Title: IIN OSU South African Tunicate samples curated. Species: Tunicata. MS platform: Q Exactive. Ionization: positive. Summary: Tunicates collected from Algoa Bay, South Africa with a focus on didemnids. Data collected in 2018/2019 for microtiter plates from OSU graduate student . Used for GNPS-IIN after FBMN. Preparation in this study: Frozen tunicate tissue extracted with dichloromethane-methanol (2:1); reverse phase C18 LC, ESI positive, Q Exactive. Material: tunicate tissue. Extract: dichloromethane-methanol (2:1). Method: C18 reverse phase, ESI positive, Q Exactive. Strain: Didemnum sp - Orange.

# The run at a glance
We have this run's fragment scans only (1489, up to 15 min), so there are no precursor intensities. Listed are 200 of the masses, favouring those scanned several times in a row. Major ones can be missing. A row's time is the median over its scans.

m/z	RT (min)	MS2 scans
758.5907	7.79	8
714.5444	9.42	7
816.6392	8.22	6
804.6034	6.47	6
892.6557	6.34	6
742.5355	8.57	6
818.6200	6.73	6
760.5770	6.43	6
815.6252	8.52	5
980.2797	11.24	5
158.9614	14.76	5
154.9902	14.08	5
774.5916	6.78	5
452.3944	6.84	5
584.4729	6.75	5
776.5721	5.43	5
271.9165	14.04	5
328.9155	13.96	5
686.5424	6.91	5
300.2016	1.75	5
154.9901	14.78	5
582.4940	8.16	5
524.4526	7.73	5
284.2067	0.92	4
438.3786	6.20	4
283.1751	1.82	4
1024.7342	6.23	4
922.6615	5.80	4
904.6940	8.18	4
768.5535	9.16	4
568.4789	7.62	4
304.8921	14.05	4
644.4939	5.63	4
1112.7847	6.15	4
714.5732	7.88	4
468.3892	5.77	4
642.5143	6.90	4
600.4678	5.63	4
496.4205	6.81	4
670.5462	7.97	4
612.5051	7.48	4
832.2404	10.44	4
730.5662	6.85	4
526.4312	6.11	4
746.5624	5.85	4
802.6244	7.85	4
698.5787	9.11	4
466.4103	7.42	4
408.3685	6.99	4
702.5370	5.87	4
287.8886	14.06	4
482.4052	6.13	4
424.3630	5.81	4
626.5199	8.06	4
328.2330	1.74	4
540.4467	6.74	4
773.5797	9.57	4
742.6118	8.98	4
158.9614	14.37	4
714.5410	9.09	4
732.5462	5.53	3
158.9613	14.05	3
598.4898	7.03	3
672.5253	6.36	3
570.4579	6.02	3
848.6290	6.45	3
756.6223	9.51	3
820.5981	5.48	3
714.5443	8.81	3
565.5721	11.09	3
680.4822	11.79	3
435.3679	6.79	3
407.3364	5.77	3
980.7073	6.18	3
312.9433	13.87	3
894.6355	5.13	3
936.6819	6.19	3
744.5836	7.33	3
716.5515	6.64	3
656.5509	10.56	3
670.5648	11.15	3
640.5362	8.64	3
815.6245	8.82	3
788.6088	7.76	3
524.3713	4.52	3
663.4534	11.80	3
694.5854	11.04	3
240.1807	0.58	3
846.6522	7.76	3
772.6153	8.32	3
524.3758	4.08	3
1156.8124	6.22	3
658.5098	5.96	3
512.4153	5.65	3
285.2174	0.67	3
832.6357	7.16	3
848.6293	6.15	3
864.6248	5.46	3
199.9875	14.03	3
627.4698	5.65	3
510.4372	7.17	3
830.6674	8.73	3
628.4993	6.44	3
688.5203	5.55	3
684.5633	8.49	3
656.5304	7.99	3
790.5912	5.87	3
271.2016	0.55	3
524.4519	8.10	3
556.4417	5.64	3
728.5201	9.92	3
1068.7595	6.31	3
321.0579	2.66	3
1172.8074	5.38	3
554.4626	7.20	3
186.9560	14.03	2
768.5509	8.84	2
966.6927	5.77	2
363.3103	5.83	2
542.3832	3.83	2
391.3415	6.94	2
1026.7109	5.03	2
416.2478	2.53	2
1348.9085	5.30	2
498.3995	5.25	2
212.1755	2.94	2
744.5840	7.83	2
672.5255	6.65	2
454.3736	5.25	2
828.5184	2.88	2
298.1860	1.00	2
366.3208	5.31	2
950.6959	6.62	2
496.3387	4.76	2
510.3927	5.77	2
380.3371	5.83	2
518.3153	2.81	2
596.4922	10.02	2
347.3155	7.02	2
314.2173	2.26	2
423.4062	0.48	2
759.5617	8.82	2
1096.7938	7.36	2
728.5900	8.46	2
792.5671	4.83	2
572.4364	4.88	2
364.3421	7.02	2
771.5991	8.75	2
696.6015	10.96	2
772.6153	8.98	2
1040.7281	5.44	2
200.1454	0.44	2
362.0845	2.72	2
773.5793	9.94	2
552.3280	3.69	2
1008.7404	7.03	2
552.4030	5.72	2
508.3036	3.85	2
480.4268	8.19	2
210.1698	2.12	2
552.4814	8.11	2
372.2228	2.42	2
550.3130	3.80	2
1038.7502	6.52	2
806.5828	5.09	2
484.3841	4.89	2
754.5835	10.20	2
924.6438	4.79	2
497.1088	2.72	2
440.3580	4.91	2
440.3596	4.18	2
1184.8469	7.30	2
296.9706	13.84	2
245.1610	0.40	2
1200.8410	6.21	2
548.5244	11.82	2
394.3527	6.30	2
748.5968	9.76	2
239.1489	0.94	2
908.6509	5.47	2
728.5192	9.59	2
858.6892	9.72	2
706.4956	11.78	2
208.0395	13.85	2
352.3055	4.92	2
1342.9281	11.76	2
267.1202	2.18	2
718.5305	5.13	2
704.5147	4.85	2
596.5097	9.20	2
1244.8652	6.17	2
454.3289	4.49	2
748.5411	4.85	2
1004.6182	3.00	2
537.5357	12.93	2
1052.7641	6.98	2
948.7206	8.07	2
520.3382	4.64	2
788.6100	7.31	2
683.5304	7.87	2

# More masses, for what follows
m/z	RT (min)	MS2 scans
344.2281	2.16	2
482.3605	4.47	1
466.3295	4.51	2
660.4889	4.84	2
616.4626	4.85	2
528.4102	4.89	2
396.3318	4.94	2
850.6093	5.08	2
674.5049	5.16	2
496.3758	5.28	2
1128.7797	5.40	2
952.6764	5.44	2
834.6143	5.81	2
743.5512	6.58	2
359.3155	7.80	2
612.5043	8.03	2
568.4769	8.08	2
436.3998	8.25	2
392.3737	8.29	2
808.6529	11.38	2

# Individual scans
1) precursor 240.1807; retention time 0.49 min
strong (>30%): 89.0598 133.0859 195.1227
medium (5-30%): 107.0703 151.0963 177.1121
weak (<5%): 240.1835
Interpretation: [M+NH4]+ of C10H22O5, probably 3,6,9,12-Tetraoxatetradecan-1-ol, CCOCCOCCOCCOCCO. Class: Organooxygen compounds.
Annotated peaks: 195.1227 C8H19O5+ (loss of C2H7N); 151.0963 C6H15O4+ (loss of C4H11NO); 107.0703 C4H11O3+; 89.0598 C4H9O2+
Candidates for C10H22O5 [M+NH4]+, with the chance of each: 0.73 3,6,9,12-Tetraoxatetradecan-1-ol, CCOCCOCCOCCOCCO; 0.27 none of these

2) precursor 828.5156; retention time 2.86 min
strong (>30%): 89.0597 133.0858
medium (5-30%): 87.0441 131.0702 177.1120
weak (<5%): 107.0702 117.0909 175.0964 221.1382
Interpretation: [M+NH4]+ of C36H74O19, probably OCCOCCOCCOCCOCCOCCOCCOCCOCCOCCOCCOCCOCCOCCOCCOCCOCCOCCO. Class: Organooxygen compounds.
Annotated peaks: 131.0702 C6H11O3+; 89.0597 C4H9O2+; 87.0441 C4H7O2+
Candidates for C36H74O19 [M+NH4]+, with the chance of each: 0.70 OCCOCCOCCOCCOCCOCCOCCOCCOCCOCCOCCOCCOCCOCCOCCOCCOCCOCCO; 0.30 none of these

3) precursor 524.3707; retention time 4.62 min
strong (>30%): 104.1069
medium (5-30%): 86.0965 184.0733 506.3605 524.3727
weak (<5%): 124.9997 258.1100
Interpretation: LPC 18:0, C26H54NO7P, [M+H]+ (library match). Class: lysophosphatidylcholine.
Annotated peaks: 524.3727 C26H55NO7P+ (precursor); 506.3605 C26H53NO6P+ (loss of H2O); 258.1100 C8H21NO6P+; 184.0733 C5H15NO4P+; 124.9997 C2H6O4P+; 104.1069 C5H14NO+; 86.0965 C5H12N+

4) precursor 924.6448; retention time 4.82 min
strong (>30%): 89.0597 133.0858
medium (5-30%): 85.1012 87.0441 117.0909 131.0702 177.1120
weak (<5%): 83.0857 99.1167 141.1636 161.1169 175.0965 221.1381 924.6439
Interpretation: Tentatively CCCCCCCCCCOCCOCCOCCOCCOCCOCCOCCOCCOCCOCCOCCOCCOCCOCCOCCOCCOCCO or a related isomer (C44H90O18, [M+NH4]+).
Annotated peaks: 924.6439 C44H94NO18+ (precursor); 131.0702 C6H11O3+; 117.0909 C6H13O2+; 89.0597 C4H9O2+; 87.0441 C4H7O2+; 85.1012 C6H13+
Candidates for C44H90O18 [M+NH4]+, with the chance of each: 0.41 CCCCCCCCCCOCCOCCOCCOCCOCCOCCOCCOCCOCCOCCOCCOCCOCCOCCOCCOCCOCCO; 0.59 none of these

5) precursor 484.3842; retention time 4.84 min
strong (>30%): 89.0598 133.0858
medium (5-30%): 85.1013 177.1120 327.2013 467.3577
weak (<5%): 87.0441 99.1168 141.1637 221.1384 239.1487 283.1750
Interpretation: Tentatively CCCCCCCCCCOCCOCCOCCOCCOCCOCCOCCO or a related isomer (C24H50O8, [M+NH4]+). Class: Organooxygen compounds.
Annotated peaks: 467.3577 C24H51O8+ (loss of NH3); 327.2013 C14H31O8+; 283.1750 C12H27O7+; 89.0598 C4H9O2+; 85.1013 C6H13+

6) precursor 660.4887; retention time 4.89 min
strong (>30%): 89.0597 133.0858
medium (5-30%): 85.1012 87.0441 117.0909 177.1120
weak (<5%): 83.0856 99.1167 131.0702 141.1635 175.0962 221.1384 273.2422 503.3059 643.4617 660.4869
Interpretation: Tentatively CCCCCCCCCCOCCOCCOCCOCCOCCOCCOCCOCCOCCOCCOCCO or a related isomer (C32H66O12, [M+NH4]+). Class: Organooxygen compounds.
Annotated peaks: 660.4869 C32H70NO12+ (precursor); 221.1384 C10H21O5+; 117.0909 C6H13O2+; 89.0597 C4H9O2+; 87.0441 C4H7O2+; 85.1012 C6H13+

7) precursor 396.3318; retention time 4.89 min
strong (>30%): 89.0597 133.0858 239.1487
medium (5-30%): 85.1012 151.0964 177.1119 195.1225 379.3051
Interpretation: Tentatively 2-[2-[2-[2-(2-decoxyethoxy)ethoxy]ethoxy]ethoxy]ethanol, CCCCCCCCCCOCCOCCOCCOCCOCCO or a related isomer (C20H42O6, [M+NH4]+). Class: Organooxygen compounds.
Annotated peaks: 379.3051 C20H43O6+ (loss of NH3); 239.1487 C10H23O6+; 195.1225 C8H19O5+; 151.0964 C6H15O4+; 89.0597 C4H9O2+; 85.1012 C6H13+

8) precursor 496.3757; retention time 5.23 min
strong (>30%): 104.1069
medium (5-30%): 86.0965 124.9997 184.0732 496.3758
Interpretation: Likely the lipid LPC O-17:0 (C25H54NO6P, [M+H]+).
Annotated peaks: 496.3758 C25H55NO6P+ (precursor); 184.0732 C5H15NO4P+; 124.9997 C2H6O4P+; 104.1069 C5H14NO+; 86.0965 C5H12N+

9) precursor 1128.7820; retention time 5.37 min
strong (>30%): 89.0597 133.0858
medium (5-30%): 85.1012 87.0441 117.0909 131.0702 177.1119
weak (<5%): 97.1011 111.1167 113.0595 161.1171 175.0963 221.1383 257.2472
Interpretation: Tentatively CCCCCCCCCCCCOCCOCCOCCOCCOCCOCCOCCOCCOCCOCCOCCOCCOCCOCCOCCOCCOCCOCCOCCOCCOCCO or a related isomer (C54H110O22, [M+NH4]+). Class: Organooxygen compounds.
Annotated peaks: 131.0702 C6H11O3+; 117.0909 C6H13O2+; 89.0597 C4H9O2+; 87.0441 C4H7O2+; 85.1012 C6H13+
Candidates for C54H110O22 [M+NH4]+, with the chance of each: 0.31 CCCCCCCCCCCCOCCOCCOCCOCCOCCOCCOCCOCCOCCOCCOCCOCCOCCOCCOCCOCCOCCOCCOCCOCCOCCO; 0.04 CCCCCCCCCCOCCOCCOCCOCCOCCOCCOCCOCCOCCOCCOCCOCCOCCOCCOCCOCCOCCOCCOCCOCCOCCOCC (in silico); 0.03 CCCCCCCCCCCCOC(C)OCCOCCOCCOCCOCCOCCOCCOCCOCCOCCOCCOCCOCCOCCOCCOCCOCCOCCOCCOCCO (in silico); 0.62 none of these

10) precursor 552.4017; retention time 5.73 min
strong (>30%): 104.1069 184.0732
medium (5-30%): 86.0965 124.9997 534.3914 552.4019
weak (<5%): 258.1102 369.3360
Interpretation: Fragments are those of a lysophosphatidylcholine. Mass fits LPC 20:0, C28H58NO7P, as [M+H]+.
Annotated peaks: 552.4019 C28H59NO7P+ (precursor); 534.3914 C28H57NO6P+ (loss of H2O); 184.0732 C5H15NO4P+; 124.9997 C2H6O4P+; 104.1069 C5H14NO+; 86.0965 C5H12N+

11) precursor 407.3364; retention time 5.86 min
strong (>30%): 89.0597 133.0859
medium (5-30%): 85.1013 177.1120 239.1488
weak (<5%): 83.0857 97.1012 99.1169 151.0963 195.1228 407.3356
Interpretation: [M+H]+ of Laureth-5 (C22H46O6); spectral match. CCCCCCCCCCCCOCCOCCOCCOCCOCCO The spectrum does not place double bonds or branches. (Organooxygen compounds).
Annotated peaks: 407.3356 C22H47O6+ (precursor); 239.1488 C10H23O6+; 195.1228 C8H19O5+; 151.0963 C6H15O4+; 99.1169 C7H15+; 97.1012 C7H13+; 85.1013 C6H13+; 83.0857 C6H11+

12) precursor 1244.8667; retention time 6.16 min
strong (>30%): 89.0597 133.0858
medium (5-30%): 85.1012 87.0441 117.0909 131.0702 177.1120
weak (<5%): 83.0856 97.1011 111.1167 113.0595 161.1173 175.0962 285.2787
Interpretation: Tentatively CCCCCCCCCCCCCCOCCOCCOCCOCCOCCOCCOCCOCCOCCOCCOCCOCCOCCOCCOCCOCCOCCOCCOCCOCCOCCOCCOCCO or a related isomer (C60H122O24, [M+NH4]+).
Annotated peaks: 131.0702 C6H11O3+; 117.0909 C6H13O2+; 97.1011 C7H13+; 89.0597 C4H9O2+; 87.0441 C4H7O2+; 85.1012 C6H13+
Candidates for C60H122O24 [M+NH4]+, with the chance of each: 0.31 CCCCCCCCCCCCCCOCCOCCOCCOCCOCCOCCOCCOCCOCCOCCOCCOCCOCCOCCOCCOCCOCCOCCOCCOCCOCCOCCOCCO; 0.69 none of these

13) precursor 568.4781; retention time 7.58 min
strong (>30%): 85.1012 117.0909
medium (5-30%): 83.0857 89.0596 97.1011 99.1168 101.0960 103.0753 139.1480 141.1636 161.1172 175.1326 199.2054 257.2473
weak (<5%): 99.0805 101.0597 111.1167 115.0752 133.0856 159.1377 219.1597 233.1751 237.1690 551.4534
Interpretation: Tentatively CCCCCCCCCCCCOCC(C)OCC(C)OCC(C)OCC(C)OCCOCCOCCO or a related isomer (C30H62O8, [M+NH4]+). Class: Organooxygen compounds.
Annotated peaks: 257.2473 C16H33O2+; 199.2054 C13H27O+; 175.1326 C9H19O3+; 161.1172 C8H17O3+; 141.1636 C10H21+; 139.1480 C10H19+; 117.0909 C6H13O2+; 115.0752 C6H11O2+; 103.0753 C5H11O2+; 101.0960 C6H13O+; 99.1168 C7H15+; 97.1011 C7H13+; 85.1012 C6H13+; 83.0857 C6H11+

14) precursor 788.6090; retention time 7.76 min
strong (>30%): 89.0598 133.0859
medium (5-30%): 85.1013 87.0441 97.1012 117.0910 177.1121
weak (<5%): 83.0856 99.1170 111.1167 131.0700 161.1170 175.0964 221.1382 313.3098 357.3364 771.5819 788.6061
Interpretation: Tentatively CCCCCCCCCCCCCCCCOCCOCCOCCOCCOCCOCCOCCOCCOCCOCCOCCOCCO or a related isomer (C40H82O13, [M+NH4]+). Class: Organooxygen compounds.
Annotated peaks: 788.6061 C40H86NO13+ (precursor); 313.3098 C20H41O2+; 117.0910 C6H13O2+; 111.1167 C8H15+; 97.1012 C7H13+; 89.0598 C4H9O2+; 87.0441 C4H7O2+; 85.1013 C6H13+; 83.0856 C6H11+
Candidates for C40H82O13 [M+NH4]+, with the chance of each: 0.38 CCCCCCCCCCCCCCCCOCCOCCOCCOCCOCCOCCOCCOCCOCCOCCOCCOCCO; 0.05 CCCCCCCCC(CCCCCC)COCCOCCOCCOCCOCCOCCOCCOCCOCCOCCOCCOCCO; 0.04 CCCCCCCCCCCCC(CC)COCCOCCOCCOCCOCCOCCOCCOCCOCCOCCOCCOCCO; 0.53 none of these

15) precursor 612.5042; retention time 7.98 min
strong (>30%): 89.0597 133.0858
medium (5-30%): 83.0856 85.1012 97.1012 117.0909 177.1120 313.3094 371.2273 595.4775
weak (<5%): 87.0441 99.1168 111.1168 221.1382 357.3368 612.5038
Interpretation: Tentatively CCCCCCCCCCCCCCCCOCCOCCOCCOCCOCCOCCOCCOCCO or a related isomer (C32H66O9, [M+NH4]+). Class: Organooxygen compounds.
Annotated peaks: 612.5038 C32H70NO9+ (precursor); 595.4775 C32H67O9+ (loss of NH3); 371.2273 C16H35O9+; 313.3094 C20H41O2+; 117.0909 C6H13O2+; 111.1168 C8H15+; 97.1012 C7H13+; 87.0441 C4H7O2+; 85.1012 C6H13+; 83.0856 C6H11+

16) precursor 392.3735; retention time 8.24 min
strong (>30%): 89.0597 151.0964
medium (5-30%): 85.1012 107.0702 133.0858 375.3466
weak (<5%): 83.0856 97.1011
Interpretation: [M+NH4]+ of C22H46O4; probably 2-[2-(2-hexadecoxyethoxy)ethoxy]ethanol, CCCCCCCCCCCCCCCCOCCOCCOCCO or a near isomer. Class: Organooxygen compounds.
Annotated peaks: 375.3466 C22H47O4+ (loss of NH3); 151.0964 C6H15O4+; 107.0702 C4H11O3+; 85.1012 C6H13+

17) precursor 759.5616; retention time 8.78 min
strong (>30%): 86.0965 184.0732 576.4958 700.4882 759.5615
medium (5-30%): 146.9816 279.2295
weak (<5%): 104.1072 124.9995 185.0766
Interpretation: A weak lead: SM 34:0;O4, C39H81N2O8P, [M+Na]+.
Annotated peaks: 759.5615 C39H81N2NaO8P+ (precursor); 700.4882 C36H72NNaO8P+ (loss of C3H9N); 279.2295 C16H32NaO2+; 146.9816 C2H5NaO4P+; 86.0965 C5H12N+

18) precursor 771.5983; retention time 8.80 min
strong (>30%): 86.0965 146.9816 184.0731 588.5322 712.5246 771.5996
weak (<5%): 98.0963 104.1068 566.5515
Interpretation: Likely the lipid SM 36:0;O3 (C41H85N2O7P, [M+Na]+).
Annotated peaks: 771.5996 C41H85N2NaO7P+ (precursor); 712.5246 C38H76NNaO7P+ (loss of C3H9N); 146.9816 C2H5NaO4P+; 86.0965 C5H12N+

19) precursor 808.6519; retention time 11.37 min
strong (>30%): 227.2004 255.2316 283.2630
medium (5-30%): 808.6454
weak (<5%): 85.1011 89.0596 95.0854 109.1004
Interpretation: Tentatively CCCCCCCCCCCCCCCC(=O)OCCOCCOCCOCCOCCOCCOCCOCCOC(=O)CCCCCCCCCCC or a related isomer (C44H86O11, [M+NH4]+). Class: Glycerolipids.
Annotated peaks: 808.6454 C44H90NO11+ (precursor); 283.2630 C18H35O2+; 255.2316 C16H31O2+; 227.2004 C14H27O2+

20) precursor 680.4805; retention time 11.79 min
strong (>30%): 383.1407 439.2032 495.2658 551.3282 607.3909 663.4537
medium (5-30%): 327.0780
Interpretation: [M+NH4]+ of C42H63O4P, probably Tris(2,4-di-tert-butylphenyl)phosphate, CC(C)(C)c1ccc(OP(=O)(Oc2ccc(C(C)(C)C)cc2C(C)(C)C)Oc2ccc(C(C)(C)C)cc2C(C)(C)C)c(C(C)(C)C)c1. Class: Organic phosphoric acids and derivatives.
Annotated peaks: 663.4537 C42H64O4P+ (loss of NH3); 607.3909 C38H56O4P+ (loss of C4H11N); 551.3282 C34H48O4P+; 495.2658 C30H40O4P+; 439.2032 C26H32O4P+; 383.1407 C22H24O4P+; 327.0780 C18H16O4P+
Candidates for C42H63O4P [M+NH4]+, with the chance of each: 0.84 Tris(2,4-di-tert-butylphenyl)phosphate, CC(C)(C)c1ccc(OP(=O)(Oc2ccc(C(C)(C)C)cc2C(C)(C)C)Oc2ccc(C(C)(C)C)cc2C(C)(C)C)c(C(C)(C)C)c1; 0.16 none of these

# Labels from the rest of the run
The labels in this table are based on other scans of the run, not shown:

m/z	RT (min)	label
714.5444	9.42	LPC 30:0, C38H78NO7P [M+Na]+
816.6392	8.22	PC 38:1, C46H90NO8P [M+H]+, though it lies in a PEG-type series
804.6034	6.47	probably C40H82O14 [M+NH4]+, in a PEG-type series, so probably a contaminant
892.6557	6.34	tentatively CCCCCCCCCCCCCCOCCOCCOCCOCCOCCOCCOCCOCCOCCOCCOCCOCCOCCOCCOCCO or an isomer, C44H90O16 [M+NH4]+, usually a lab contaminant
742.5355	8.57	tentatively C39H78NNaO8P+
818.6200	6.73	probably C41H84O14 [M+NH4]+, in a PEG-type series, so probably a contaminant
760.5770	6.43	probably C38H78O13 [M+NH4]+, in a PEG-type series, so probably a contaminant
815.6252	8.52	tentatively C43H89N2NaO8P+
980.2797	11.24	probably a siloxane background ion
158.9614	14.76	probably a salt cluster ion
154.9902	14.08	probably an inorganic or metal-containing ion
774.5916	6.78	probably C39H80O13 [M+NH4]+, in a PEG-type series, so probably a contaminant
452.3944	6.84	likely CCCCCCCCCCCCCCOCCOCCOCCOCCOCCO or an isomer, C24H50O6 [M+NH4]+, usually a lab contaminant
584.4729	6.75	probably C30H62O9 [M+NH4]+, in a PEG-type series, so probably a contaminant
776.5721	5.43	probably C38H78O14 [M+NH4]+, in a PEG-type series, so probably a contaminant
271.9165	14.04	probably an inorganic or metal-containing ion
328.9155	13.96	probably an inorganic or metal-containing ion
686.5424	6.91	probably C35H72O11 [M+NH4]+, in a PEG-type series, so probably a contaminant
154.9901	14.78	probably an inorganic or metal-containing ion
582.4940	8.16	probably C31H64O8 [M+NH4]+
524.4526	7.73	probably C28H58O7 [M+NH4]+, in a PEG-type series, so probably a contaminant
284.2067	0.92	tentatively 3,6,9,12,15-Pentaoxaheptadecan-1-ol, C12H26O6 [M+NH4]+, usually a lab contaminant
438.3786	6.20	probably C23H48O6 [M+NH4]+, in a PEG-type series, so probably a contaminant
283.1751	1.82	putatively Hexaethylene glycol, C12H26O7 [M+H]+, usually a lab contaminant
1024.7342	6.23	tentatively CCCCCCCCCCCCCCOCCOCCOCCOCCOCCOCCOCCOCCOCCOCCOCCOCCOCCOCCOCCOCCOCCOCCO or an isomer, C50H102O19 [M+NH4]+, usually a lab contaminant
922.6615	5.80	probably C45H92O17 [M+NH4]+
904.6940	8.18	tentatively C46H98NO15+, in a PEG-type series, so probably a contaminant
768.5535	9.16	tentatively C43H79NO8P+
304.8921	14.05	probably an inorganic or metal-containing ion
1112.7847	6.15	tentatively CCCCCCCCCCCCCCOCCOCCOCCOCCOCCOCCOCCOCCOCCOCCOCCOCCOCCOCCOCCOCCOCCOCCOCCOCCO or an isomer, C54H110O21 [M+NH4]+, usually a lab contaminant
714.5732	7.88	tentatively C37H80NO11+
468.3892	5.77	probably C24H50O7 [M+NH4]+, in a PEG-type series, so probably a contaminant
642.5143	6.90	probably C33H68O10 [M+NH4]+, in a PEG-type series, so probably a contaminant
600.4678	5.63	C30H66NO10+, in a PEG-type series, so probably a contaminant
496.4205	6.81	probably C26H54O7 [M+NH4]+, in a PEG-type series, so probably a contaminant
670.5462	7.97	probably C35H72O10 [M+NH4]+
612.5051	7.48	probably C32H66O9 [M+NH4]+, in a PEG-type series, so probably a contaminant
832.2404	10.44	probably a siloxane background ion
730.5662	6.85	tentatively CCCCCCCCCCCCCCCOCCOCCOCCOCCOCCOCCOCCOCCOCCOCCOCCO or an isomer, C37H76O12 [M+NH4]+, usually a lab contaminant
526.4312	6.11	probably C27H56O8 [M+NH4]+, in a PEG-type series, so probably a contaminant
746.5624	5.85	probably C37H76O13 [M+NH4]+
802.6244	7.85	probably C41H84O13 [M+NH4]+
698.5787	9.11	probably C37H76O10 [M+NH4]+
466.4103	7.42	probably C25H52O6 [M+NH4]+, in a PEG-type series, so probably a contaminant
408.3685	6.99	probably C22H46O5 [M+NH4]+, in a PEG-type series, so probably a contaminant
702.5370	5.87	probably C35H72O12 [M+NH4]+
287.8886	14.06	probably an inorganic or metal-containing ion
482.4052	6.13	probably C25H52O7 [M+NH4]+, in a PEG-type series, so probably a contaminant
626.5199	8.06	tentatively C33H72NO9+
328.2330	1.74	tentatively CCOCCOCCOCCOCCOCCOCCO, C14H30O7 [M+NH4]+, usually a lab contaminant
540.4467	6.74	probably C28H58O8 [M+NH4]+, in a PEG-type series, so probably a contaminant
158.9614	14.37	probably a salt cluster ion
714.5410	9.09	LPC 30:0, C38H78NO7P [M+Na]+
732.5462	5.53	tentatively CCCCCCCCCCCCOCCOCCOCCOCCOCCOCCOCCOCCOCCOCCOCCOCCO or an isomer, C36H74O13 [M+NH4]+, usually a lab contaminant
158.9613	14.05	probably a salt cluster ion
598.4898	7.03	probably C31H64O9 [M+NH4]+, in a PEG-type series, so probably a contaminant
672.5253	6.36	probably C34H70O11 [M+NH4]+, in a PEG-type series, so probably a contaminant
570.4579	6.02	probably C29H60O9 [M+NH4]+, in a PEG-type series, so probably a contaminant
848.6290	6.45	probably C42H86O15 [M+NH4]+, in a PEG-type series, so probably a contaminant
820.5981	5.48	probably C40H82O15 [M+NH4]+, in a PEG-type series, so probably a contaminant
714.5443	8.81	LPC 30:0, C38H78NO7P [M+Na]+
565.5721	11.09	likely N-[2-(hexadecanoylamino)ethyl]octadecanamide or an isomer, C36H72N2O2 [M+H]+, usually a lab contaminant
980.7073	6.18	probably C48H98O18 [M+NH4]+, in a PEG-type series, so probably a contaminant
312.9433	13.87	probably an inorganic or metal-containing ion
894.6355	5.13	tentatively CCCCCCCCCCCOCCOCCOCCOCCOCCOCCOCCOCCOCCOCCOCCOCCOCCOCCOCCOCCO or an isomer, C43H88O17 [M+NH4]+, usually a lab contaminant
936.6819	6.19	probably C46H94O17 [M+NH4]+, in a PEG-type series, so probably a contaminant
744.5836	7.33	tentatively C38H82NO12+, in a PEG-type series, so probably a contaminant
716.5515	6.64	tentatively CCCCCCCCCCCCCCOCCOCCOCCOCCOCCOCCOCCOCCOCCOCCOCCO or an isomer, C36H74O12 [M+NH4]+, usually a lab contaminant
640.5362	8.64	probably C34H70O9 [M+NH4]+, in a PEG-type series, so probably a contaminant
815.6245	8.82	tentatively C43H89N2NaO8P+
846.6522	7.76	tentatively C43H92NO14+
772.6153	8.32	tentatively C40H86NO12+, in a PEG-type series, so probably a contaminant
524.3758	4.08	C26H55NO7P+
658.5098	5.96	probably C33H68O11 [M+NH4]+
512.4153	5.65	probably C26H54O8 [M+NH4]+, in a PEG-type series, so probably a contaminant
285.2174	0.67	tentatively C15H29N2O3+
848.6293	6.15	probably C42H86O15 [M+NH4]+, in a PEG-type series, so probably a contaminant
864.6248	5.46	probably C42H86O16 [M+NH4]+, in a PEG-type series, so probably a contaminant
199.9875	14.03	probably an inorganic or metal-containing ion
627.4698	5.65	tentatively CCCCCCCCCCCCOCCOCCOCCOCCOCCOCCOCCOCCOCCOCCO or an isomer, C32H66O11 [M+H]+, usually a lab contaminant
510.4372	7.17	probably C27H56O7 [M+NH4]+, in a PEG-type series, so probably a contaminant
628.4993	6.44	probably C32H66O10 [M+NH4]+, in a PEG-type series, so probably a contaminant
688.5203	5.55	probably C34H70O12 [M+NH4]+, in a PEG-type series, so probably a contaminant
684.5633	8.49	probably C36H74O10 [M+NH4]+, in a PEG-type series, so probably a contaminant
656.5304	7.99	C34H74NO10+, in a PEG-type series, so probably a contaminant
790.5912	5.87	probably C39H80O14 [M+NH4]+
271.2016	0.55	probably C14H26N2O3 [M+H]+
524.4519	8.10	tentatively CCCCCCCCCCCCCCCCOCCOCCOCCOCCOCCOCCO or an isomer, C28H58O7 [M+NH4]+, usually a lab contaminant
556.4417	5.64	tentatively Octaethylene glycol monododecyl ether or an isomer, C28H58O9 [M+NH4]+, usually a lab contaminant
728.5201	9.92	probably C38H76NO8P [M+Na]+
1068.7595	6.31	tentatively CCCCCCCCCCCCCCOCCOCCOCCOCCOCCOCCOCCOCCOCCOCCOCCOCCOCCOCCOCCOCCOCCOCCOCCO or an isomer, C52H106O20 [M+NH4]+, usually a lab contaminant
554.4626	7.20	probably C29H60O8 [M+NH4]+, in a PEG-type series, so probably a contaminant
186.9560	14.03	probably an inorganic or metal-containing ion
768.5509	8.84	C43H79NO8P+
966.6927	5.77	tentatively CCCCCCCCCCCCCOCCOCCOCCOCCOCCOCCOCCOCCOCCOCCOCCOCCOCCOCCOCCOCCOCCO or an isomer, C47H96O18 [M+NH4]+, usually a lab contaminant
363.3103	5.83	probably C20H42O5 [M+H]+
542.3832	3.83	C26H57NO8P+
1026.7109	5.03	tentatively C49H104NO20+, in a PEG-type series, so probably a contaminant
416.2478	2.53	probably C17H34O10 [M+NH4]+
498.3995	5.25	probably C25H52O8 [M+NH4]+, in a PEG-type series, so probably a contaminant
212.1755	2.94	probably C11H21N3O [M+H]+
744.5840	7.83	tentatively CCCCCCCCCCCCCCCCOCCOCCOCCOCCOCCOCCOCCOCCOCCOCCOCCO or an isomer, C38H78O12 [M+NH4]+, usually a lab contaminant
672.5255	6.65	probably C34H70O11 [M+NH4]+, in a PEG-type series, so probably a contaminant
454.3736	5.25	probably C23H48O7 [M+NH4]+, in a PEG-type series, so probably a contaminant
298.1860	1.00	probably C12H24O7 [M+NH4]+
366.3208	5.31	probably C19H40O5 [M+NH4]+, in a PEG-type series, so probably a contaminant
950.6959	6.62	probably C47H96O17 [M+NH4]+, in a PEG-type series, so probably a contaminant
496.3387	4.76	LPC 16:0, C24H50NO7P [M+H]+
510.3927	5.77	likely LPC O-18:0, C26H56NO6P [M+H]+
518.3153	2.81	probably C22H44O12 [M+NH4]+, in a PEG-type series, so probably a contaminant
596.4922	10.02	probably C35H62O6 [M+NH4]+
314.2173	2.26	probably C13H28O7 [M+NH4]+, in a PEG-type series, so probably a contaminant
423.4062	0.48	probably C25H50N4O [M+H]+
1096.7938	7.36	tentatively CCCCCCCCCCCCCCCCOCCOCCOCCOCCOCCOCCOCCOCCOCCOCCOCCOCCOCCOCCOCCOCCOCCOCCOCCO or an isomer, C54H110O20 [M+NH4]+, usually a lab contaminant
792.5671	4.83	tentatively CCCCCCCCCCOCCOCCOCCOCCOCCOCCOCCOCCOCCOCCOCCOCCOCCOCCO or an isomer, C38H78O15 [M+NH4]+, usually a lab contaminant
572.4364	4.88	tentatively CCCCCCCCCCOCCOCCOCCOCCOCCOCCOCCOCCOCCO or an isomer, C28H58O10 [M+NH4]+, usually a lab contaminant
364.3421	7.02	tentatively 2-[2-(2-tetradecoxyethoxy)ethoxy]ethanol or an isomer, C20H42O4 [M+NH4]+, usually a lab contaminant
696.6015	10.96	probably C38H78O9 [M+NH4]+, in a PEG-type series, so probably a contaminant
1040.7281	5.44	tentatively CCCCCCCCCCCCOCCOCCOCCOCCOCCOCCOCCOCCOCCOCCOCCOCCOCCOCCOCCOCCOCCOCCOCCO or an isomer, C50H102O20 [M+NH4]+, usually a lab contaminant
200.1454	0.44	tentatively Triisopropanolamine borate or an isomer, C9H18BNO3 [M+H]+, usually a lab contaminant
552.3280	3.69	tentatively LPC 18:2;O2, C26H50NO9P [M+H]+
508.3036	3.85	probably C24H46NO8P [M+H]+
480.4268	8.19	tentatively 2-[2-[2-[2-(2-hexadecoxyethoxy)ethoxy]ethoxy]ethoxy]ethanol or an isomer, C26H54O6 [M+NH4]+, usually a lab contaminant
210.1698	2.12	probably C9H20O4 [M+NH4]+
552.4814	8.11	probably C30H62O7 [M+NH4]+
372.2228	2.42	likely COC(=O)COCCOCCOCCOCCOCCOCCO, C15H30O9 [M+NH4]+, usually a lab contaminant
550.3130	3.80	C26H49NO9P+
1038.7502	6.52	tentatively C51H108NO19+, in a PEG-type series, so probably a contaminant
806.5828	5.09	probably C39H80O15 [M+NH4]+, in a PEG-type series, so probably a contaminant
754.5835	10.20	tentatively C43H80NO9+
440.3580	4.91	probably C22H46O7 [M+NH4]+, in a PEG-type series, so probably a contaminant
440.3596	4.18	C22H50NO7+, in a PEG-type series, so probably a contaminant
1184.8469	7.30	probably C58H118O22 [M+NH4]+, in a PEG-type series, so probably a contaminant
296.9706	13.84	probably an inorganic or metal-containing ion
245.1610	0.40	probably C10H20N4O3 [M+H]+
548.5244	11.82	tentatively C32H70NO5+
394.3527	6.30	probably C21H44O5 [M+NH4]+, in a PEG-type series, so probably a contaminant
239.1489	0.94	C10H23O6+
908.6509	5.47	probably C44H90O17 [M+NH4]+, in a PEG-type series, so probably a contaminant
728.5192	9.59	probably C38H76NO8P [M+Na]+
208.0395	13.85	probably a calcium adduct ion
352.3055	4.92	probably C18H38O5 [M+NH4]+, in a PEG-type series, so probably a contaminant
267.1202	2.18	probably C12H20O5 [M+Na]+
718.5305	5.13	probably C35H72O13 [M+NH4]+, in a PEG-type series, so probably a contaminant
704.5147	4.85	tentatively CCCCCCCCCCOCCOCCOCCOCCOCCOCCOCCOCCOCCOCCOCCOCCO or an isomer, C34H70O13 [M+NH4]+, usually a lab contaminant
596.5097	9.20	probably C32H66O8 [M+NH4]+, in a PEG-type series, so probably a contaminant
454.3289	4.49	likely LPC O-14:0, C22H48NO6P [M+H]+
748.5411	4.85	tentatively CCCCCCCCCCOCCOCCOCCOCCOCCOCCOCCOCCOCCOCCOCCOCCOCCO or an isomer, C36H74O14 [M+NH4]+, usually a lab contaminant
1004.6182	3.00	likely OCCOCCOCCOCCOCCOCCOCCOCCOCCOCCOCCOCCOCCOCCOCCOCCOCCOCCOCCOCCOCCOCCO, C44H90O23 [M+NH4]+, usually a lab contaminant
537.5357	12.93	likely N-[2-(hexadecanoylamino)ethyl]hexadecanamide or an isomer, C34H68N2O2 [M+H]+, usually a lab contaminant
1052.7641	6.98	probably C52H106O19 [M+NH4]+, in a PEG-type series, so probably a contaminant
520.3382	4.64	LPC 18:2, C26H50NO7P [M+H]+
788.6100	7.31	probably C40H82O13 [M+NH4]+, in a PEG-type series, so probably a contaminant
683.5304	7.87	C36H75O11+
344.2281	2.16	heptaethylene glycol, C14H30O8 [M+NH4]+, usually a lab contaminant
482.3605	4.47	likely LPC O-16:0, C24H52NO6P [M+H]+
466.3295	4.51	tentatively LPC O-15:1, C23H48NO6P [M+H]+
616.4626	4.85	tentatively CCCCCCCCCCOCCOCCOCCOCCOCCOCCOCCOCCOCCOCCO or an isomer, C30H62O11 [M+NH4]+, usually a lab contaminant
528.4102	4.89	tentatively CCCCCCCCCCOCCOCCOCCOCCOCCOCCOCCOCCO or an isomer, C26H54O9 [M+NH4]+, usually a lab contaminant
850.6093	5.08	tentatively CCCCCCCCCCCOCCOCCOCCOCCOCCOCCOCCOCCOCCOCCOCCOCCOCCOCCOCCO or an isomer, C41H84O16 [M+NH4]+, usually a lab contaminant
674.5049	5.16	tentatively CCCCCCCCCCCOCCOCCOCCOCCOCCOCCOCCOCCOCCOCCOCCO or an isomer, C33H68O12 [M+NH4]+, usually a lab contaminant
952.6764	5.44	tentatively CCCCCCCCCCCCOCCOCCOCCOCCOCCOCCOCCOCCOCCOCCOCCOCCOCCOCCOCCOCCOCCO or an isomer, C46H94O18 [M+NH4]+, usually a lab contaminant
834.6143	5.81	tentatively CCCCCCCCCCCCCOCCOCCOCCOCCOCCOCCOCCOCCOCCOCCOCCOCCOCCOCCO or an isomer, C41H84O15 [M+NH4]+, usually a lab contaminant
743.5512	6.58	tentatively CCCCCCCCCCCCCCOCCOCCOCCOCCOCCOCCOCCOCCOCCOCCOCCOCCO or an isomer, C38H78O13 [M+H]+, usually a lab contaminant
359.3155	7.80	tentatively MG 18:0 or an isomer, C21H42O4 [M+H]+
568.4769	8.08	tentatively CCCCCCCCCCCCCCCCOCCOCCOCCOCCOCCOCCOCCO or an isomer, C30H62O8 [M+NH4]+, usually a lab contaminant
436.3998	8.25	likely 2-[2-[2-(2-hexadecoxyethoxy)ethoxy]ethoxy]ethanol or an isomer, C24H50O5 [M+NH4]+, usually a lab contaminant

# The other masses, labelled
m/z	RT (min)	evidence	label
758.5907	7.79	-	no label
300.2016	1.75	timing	probably [M+NH4]+ of the molecule that gives 283.1751 (putatively Hexaethylene glycol), usually a lab contaminant
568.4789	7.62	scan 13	tentatively CCCCCCCCCCCCOCC(C)OCC(C)OCC(C)OCC(C)OCCOCCOCCO or an isomer, C30H62O8 [M+NH4]+, usually a lab contaminant
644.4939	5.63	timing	probably [M+NH4]+ of the molecule that gives 627.4698 (tentatively CCCCCCCCCCCCOCCOCCOCCOCCOCCOCCOCCOCCOCCOCCO or an isomer), usually a lab contaminant
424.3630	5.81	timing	probably [M+NH4]+ of the molecule that gives 407.3364 (putatively Laureth-5 or an isomer), usually a lab contaminant
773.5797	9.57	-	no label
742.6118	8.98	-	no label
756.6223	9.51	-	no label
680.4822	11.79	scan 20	likely Tris(2,4-di-tert-butylphenyl)phosphate, C42H63O4P [M+NH4]+, usually a lab contaminant
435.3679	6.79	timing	probably [M+H]+ of the molecule that gives 452.3944 (likely CCCCCCCCCCCCCCOCCOCCOCCOCCOCCO or an isomer), usually a lab contaminant
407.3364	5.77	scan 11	putatively Laureth-5 or an isomer, C22H46O6 [M+H]+, usually a lab contaminant
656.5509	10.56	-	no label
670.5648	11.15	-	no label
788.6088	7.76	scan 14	tentatively CCCCCCCCCCCCCCCCOCCOCCOCCOCCOCCOCCOCCOCCOCCOCCOCCOCCO or an isomer, C40H82O13 [M+NH4]+, usually a lab contaminant
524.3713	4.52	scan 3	putatively LPC 18:0, C26H54NO7P [M+H]+
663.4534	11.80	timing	probably [M+H]+ of the molecule that gives 680.4822 (likely Tris(2,4-di-tert-butylphenyl)phosphate), usually a lab contaminant
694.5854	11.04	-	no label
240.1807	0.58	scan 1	likely 3,6,9,12-Tetraoxatetradecan-1-ol, C10H22O5 [M+NH4]+, usually a lab contaminant
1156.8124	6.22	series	likely an ethoxylated polymer, in a series 44.026 Da apart in neutral mass
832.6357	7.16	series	likely an ethoxylated polymer, in a series 44.026 Da apart in neutral mass
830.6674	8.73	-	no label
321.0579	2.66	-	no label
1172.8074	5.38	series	likely an ethoxylated polymer, in a series 44.026 Da apart in neutral mass
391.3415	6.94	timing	probably [M+H]+ of the molecule that gives 408.3685 (C22H46O5), in a PEG-type series, so probably a contaminant
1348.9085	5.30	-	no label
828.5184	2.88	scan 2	likely OCCOCCOCCOCCOCCOCCOCCOCCOCCOCCOCCOCCOCCOCCOCCOCCOCCOCCO, C36H74O19 [M+NH4]+, usually a lab contaminant
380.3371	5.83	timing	probably [M+NH4]+ of the molecule that gives 363.3103 (C20H42O5)
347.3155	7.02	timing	probably [M+H]+ of the molecule that gives 364.3421 (tentatively 2-[2-(2-tetradecoxyethoxy)ethoxy]ethanol or an isomer), usually a lab contaminant
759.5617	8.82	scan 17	tentatively SM 34:0;O4, C39H81N2O8P [M+Na]+
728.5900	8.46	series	likely an ethoxylated polymer, in a series 44.026 Da apart in neutral mass
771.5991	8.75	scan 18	likely SM 36:0;O3, C41H85N2O7P [M+Na]+
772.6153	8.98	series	likely an ethoxylated polymer, in a series 44.026 Da apart in neutral mass
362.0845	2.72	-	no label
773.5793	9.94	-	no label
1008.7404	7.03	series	likely an ethoxylated polymer, in a series 44.026 Da apart in neutral mass
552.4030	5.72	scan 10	LPC 20:0, C28H58NO7P [M+H]+
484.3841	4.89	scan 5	tentatively CCCCCCCCCCOCCOCCOCCOCCOCCOCCOCCO or an isomer, C24H50O8 [M+NH4]+, usually a lab contaminant
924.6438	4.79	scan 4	tentatively CCCCCCCCCCOCCOCCOCCOCCOCCOCCOCCOCCOCCOCCOCCOCCOCCOCCOCCOCCOCCO or an isomer, C44H90O18 [M+NH4]+, usually a lab contaminant
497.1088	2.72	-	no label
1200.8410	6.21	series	likely an ethoxylated polymer, in a series 44.026 Da apart in neutral mass
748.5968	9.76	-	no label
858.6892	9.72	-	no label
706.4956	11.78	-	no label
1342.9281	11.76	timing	probably [2M+NH4]+ of the molecule that gives 680.4822 (likely Tris(2,4-di-tert-butylphenyl)phosphate), usually a lab contaminant
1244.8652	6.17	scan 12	tentatively CCCCCCCCCCCCCCOCCOCCOCCOCCOCCOCCOCCOCCOCCOCCOCCOCCOCCOCCOCCOCCOCCOCCOCCOCCOCCOCCOCCO or an isomer, C60H122O24 [M+NH4]+, usually a lab contaminant
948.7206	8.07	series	likely an ethoxylated polymer, in a series 44.026 Da apart in neutral mass
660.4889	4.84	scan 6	tentatively CCCCCCCCCCOCCOCCOCCOCCOCCOCCOCCOCCOCCOCCOCCO or an isomer, C32H66O12 [M+NH4]+, usually a lab contaminant
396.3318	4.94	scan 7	tentatively 2-[2-[2-[2-(2-decoxyethoxy)ethoxy]ethoxy]ethoxy]ethanol or an isomer, C20H42O6 [M+NH4]+, usually a lab contaminant
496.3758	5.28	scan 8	likely LPC O-17:0, C25H54NO6P [M+H]+
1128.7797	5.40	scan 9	tentatively CCCCCCCCCCCCOCCOCCOCCOCCOCCOCCOCCOCCOCCOCCOCCOCCOCCOCCOCCOCCOCCOCCOCCOCCOCCO or an isomer, C54H110O22 [M+NH4]+, usually a lab contaminant
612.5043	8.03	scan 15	tentatively CCCCCCCCCCCCCCCCOCCOCCOCCOCCOCCOCCOCCOCCO or an isomer, C32H66O9 [M+NH4]+, usually a lab contaminant
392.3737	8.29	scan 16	likely 2-[2-(2-hexadecoxyethoxy)ethoxy]ethanol or an isomer, C22H46O4 [M+NH4]+, usually a lab contaminant
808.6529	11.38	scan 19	tentatively CCCCCCCCCCCCCCCC(=O)OCCOCCOCCOCCOCCOCCOCCOCCOC(=O)CCCCCCCCCCC or an isomer, C44H86O11 [M+NH4]+, usually a lab contaminant

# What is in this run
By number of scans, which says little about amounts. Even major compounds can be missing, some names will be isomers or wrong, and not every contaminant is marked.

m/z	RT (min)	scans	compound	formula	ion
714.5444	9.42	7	LPC 30:0	C38H78NO7P	[M+Na]+
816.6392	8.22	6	PC 38:1	C46H90NO8P	[M+H]+
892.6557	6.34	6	tentatively CCCCCCCCCCCCCCOCCOCCOCCOCCOCCOCCOCCOCCOCCOCCOCCOCCOCCOCCOCCO or an isomer, usually a lab contaminant	C44H90O16	[M+NH4]+
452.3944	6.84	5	likely CCCCCCCCCCCCCCOCCOCCOCCOCCOCCO or an isomer, usually a lab contaminant	C24H50O6	[M+NH4]+
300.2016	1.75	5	putatively Hexaethylene glycol, usually a lab contaminant	C12H26O7	probably [M+NH4]+
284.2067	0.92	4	tentatively 3,6,9,12,15-Pentaoxaheptadecan-1-ol, usually a lab contaminant	C12H26O6	[M+NH4]+
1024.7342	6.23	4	tentatively CCCCCCCCCCCCCCOCCOCCOCCOCCOCCOCCOCCOCCOCCOCCOCCOCCOCCOCCOCCOCCOCCOCCO or an isomer, usually a lab contaminant	C50H102O19	[M+NH4]+
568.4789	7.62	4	tentatively CCCCCCCCCCCCOCC(C)OCC(C)OCC(C)OCC(C)OCCOCCOCCO or an isomer, usually a lab contaminant	C30H62O8	[M+NH4]+
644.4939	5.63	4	tentatively CCCCCCCCCCCCOCCOCCOCCOCCOCCOCCOCCOCCOCCOCCO or an isomer, usually a lab contaminant	C32H66O11	probably [M+NH4]+
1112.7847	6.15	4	tentatively CCCCCCCCCCCCCCOCCOCCOCCOCCOCCOCCOCCOCCOCCOCCOCCOCCOCCOCCOCCOCCOCCOCCOCCOCCO or an isomer, usually a lab contaminant	C54H110O21	[M+NH4]+
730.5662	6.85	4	tentatively CCCCCCCCCCCCCCCOCCOCCOCCOCCOCCOCCOCCOCCOCCOCCOCCO or an isomer, usually a lab contaminant	C37H76O12	[M+NH4]+
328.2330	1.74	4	tentatively CCOCCOCCOCCOCCOCCOCCO, usually a lab contaminant	C14H30O7	[M+NH4]+
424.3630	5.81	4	putatively Laureth-5 or an isomer, usually a lab contaminant	C22H46O6	probably [M+NH4]+
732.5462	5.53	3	tentatively CCCCCCCCCCCCOCCOCCOCCOCCOCCOCCOCCOCCOCCOCCOCCOCCO or an isomer, usually a lab contaminant	C36H74O13	[M+NH4]+
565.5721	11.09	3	likely N-[2-(hexadecanoylamino)ethyl]octadecanamide or an isomer, usually a lab contaminant	C36H72N2O2	[M+H]+
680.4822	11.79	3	likely Tris(2,4-di-tert-butylphenyl)phosphate, usually a lab contaminant	C42H63O4P	[M+NH4]+
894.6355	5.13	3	tentatively CCCCCCCCCCCOCCOCCOCCOCCOCCOCCOCCOCCOCCOCCOCCOCCOCCOCCOCCOCCO or an isomer, usually a lab contaminant	C43H88O17	[M+NH4]+
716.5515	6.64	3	tentatively CCCCCCCCCCCCCCOCCOCCOCCOCCOCCOCCOCCOCCOCCOCCOCCO or an isomer, usually a lab contaminant	C36H74O12	[M+NH4]+
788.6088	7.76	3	tentatively CCCCCCCCCCCCCCCCOCCOCCOCCOCCOCCOCCOCCOCCOCCOCCOCCOCCO or an isomer, usually a lab contaminant	C40H82O13	[M+NH4]+
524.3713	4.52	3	putatively LPC 18:0	C26H54NO7P	[M+H]+
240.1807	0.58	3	likely 3,6,9,12-Tetraoxatetradecan-1-ol, usually a lab contaminant	C10H22O5	[M+NH4]+
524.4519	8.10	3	tentatively CCCCCCCCCCCCCCCCOCCOCCOCCOCCOCCOCCO or an isomer, usually a lab contaminant	C28H58O7	[M+NH4]+
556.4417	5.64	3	tentatively Octaethylene glycol monododecyl ether or an isomer, usually a lab contaminant	C28H58O9	[M+NH4]+
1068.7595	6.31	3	tentatively CCCCCCCCCCCCCCOCCOCCOCCOCCOCCOCCOCCOCCOCCOCCOCCOCCOCCOCCOCCOCCOCCOCCOCCO or an isomer, usually a lab contaminant	C52H106O20	[M+NH4]+
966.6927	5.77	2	tentatively CCCCCCCCCCCCCOCCOCCOCCOCCOCCOCCOCCOCCOCCOCCOCCOCCOCCOCCOCCOCCOCCO or an isomer, usually a lab contaminant	C47H96O18	[M+NH4]+
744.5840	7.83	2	tentatively CCCCCCCCCCCCCCCCOCCOCCOCCOCCOCCOCCOCCOCCOCCOCCOCCO or an isomer, usually a lab contaminant	C38H78O12	[M+NH4]+
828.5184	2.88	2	likely OCCOCCOCCOCCOCCOCCOCCOCCOCCOCCOCCOCCOCCOCCOCCOCCOCCOCCO, usually a lab contaminant	C36H74O19	[M+NH4]+
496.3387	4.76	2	LPC 16:0	C24H50NO7P	[M+H]+
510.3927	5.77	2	likely LPC O-18:0	C26H56NO6P	[M+H]+
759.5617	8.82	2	tentatively SM 34:0;O4	C39H81N2O8P	[M+Na]+
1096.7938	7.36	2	tentatively CCCCCCCCCCCCCCCCOCCOCCOCCOCCOCCOCCOCCOCCOCCOCCOCCOCCOCCOCCOCCOCCOCCOCCOCCO or an isomer, usually a lab contaminant	C54H110O20	[M+NH4]+
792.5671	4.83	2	tentatively CCCCCCCCCCOCCOCCOCCOCCOCCOCCOCCOCCOCCOCCOCCOCCOCCOCCO or an isomer, usually a lab contaminant	C38H78O15	[M+NH4]+
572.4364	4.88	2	tentatively CCCCCCCCCCOCCOCCOCCOCCOCCOCCOCCOCCOCCO or an isomer, usually a lab contaminant	C28H58O10	[M+NH4]+
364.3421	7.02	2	tentatively 2-[2-(2-tetradecoxyethoxy)ethoxy]ethanol or an isomer, usually a lab contaminant	C20H42O4	[M+NH4]+
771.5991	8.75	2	likely SM 36:0;O3	C41H85N2O7P	[M+Na]+
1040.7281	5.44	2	tentatively CCCCCCCCCCCCOCCOCCOCCOCCOCCOCCOCCOCCOCCOCCOCCOCCOCCOCCOCCOCCOCCOCCOCCO or an isomer, usually a lab contaminant	C50H102O20	[M+NH4]+
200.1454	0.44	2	tentatively Triisopropanolamine borate or an isomer, usually a lab contaminant	C9H18BNO3	[M+H]+
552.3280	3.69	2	tentatively LPC 18:2;O2	C26H50NO9P	[M+H]+
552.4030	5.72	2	LPC 20:0	C28H58NO7P	[M+H]+
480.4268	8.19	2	tentatively 2-[2-[2-[2-(2-hexadecoxyethoxy)ethoxy]ethoxy]ethoxy]ethanol or an isomer, usually a lab contaminant	C26H54O6	[M+NH4]+
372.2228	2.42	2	likely COC(=O)COCCOCCOCCOCCOCCOCCO, usually a lab contaminant	C15H30O9	[M+NH4]+
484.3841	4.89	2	tentatively CCCCCCCCCCOCCOCCOCCOCCOCCOCCOCCO or an isomer, usually a lab contaminant	C24H50O8	[M+NH4]+
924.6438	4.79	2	tentatively CCCCCCCCCCOCCOCCOCCOCCOCCOCCOCCOCCOCCOCCOCCOCCOCCOCCOCCOCCOCCO or an isomer, usually a lab contaminant	C44H90O18	[M+NH4]+
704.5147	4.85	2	tentatively CCCCCCCCCCOCCOCCOCCOCCOCCOCCOCCOCCOCCOCCOCCOCCO or an isomer, usually a lab contaminant	C34H70O13	[M+NH4]+
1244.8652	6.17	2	tentatively CCCCCCCCCCCCCCOCCOCCOCCOCCOCCOCCOCCOCCOCCOCCOCCOCCOCCOCCOCCOCCOCCOCCOCCOCCOCCOCCOCCO or an isomer, usually a lab contaminant	C60H122O24	[M+NH4]+
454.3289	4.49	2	likely LPC O-14:0	C22H48NO6P	[M+H]+
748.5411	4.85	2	tentatively CCCCCCCCCCOCCOCCOCCOCCOCCOCCOCCOCCOCCOCCOCCOCCOCCO or an isomer, usually a lab contaminant	C36H74O14	[M+NH4]+
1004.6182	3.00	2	likely OCCOCCOCCOCCOCCOCCOCCOCCOCCOCCOCCOCCOCCOCCOCCOCCOCCOCCOCCOCCOCCOCCO, usually a lab contaminant	C44H90O23	[M+NH4]+
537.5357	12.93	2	likely N-[2-(hexadecanoylamino)ethyl]hexadecanamide or an isomer, usually a lab contaminant	C34H68N2O2	[M+H]+
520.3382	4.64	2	LPC 18:2	C26H50NO7P	[M+H]+
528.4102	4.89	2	tentatively CCCCCCCCCCOCCOCCOCCOCCOCCOCCOCCOCCO or an isomer, usually a lab contaminant	C26H54O9	[M+NH4]+
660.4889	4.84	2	tentatively CCCCCCCCCCOCCOCCOCCOCCOCCOCCOCCOCCOCCOCCOCCO or an isomer, usually a lab contaminant	C32H66O12	[M+NH4]+
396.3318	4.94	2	tentatively 2-[2-[2-[2-(2-decoxyethoxy)ethoxy]ethoxy]ethoxy]ethanol or an isomer, usually a lab contaminant	C20H42O6	[M+NH4]+
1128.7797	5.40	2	tentatively CCCCCCCCCCCCOCCOCCOCCOCCOCCOCCOCCOCCOCCOCCOCCOCCOCCOCCOCCOCCOCCOCCOCCOCCOCCO or an isomer, usually a lab contaminant	C54H110O22	[M+NH4]+
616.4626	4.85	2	tentatively CCCCCCCCCCOCCOCCOCCOCCOCCOCCOCCOCCOCCOCCO or an isomer, usually a lab contaminant	C30H62O11	[M+NH4]+
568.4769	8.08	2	tentatively CCCCCCCCCCCCCCCCOCCOCCOCCOCCOCCOCCOCCO or an isomer, usually a lab contaminant	C30H62O8	[M+NH4]+
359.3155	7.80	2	tentatively MG 18:0 or an isomer	C21H42O4	[M+H]+
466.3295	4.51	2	tentatively LPC O-15:1	C23H48NO6P	[M+H]+
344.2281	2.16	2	heptaethylene glycol, usually a lab contaminant	C14H30O8	[M+NH4]+
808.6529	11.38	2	tentatively CCCCCCCCCCCCCCCC(=O)OCCOCCOCCOCCOCCOCCOCCOCCOC(=O)CCCCCCCCCCC or an isomer, usually a lab contaminant	C44H86O11	[M+NH4]+
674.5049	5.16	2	tentatively CCCCCCCCCCCOCCOCCOCCOCCOCCOCCOCCOCCOCCOCCOCCO or an isomer, usually a lab contaminant	C33H68O12	[M+NH4]+
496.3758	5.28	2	likely LPC O-17:0	C25H54NO6P	[M+H]+
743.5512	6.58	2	tentatively CCCCCCCCCCCCCCOCCOCCOCCOCCOCCOCCOCCOCCOCCOCCOCCOCCO or an isomer, usually a lab contaminant	C38H78O13	[M+H]+
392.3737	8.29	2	likely 2-[2-(2-hexadecoxyethoxy)ethoxy]ethanol or an isomer, usually a lab contaminant	C22H46O4	[M+NH4]+
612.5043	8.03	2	tentatively CCCCCCCCCCCCCCCCOCCOCCOCCOCCOCCOCCOCCOCCO or an isomer, usually a lab contaminant	C32H66O9	[M+NH4]+
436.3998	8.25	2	likely 2-[2-[2-(2-hexadecoxyethoxy)ethoxy]ethoxy]ethanol or an isomer, usually a lab contaminant	C24H50O5	[M+NH4]+
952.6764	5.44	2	tentatively CCCCCCCCCCCCOCCOCCOCCOCCOCCOCCOCCOCCOCCOCCOCCOCCOCCOCCOCCOCCOCCO or an isomer, usually a lab contaminant	C46H94O18	[M+NH4]+
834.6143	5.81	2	tentatively CCCCCCCCCCCCCOCCOCCOCCOCCOCCOCCOCCOCCOCCOCCOCCOCCOCCOCCO or an isomer, usually a lab contaminant	C41H84O15	[M+NH4]+
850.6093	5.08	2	tentatively CCCCCCCCCCCOCCOCCOCCOCCOCCOCCOCCOCCOCCOCCOCCOCCOCCOCCOCCO or an isomer, usually a lab contaminant	C41H84O16	[M+NH4]+
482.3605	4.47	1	likely LPC O-16:0	C24H52NO6P	[M+H]+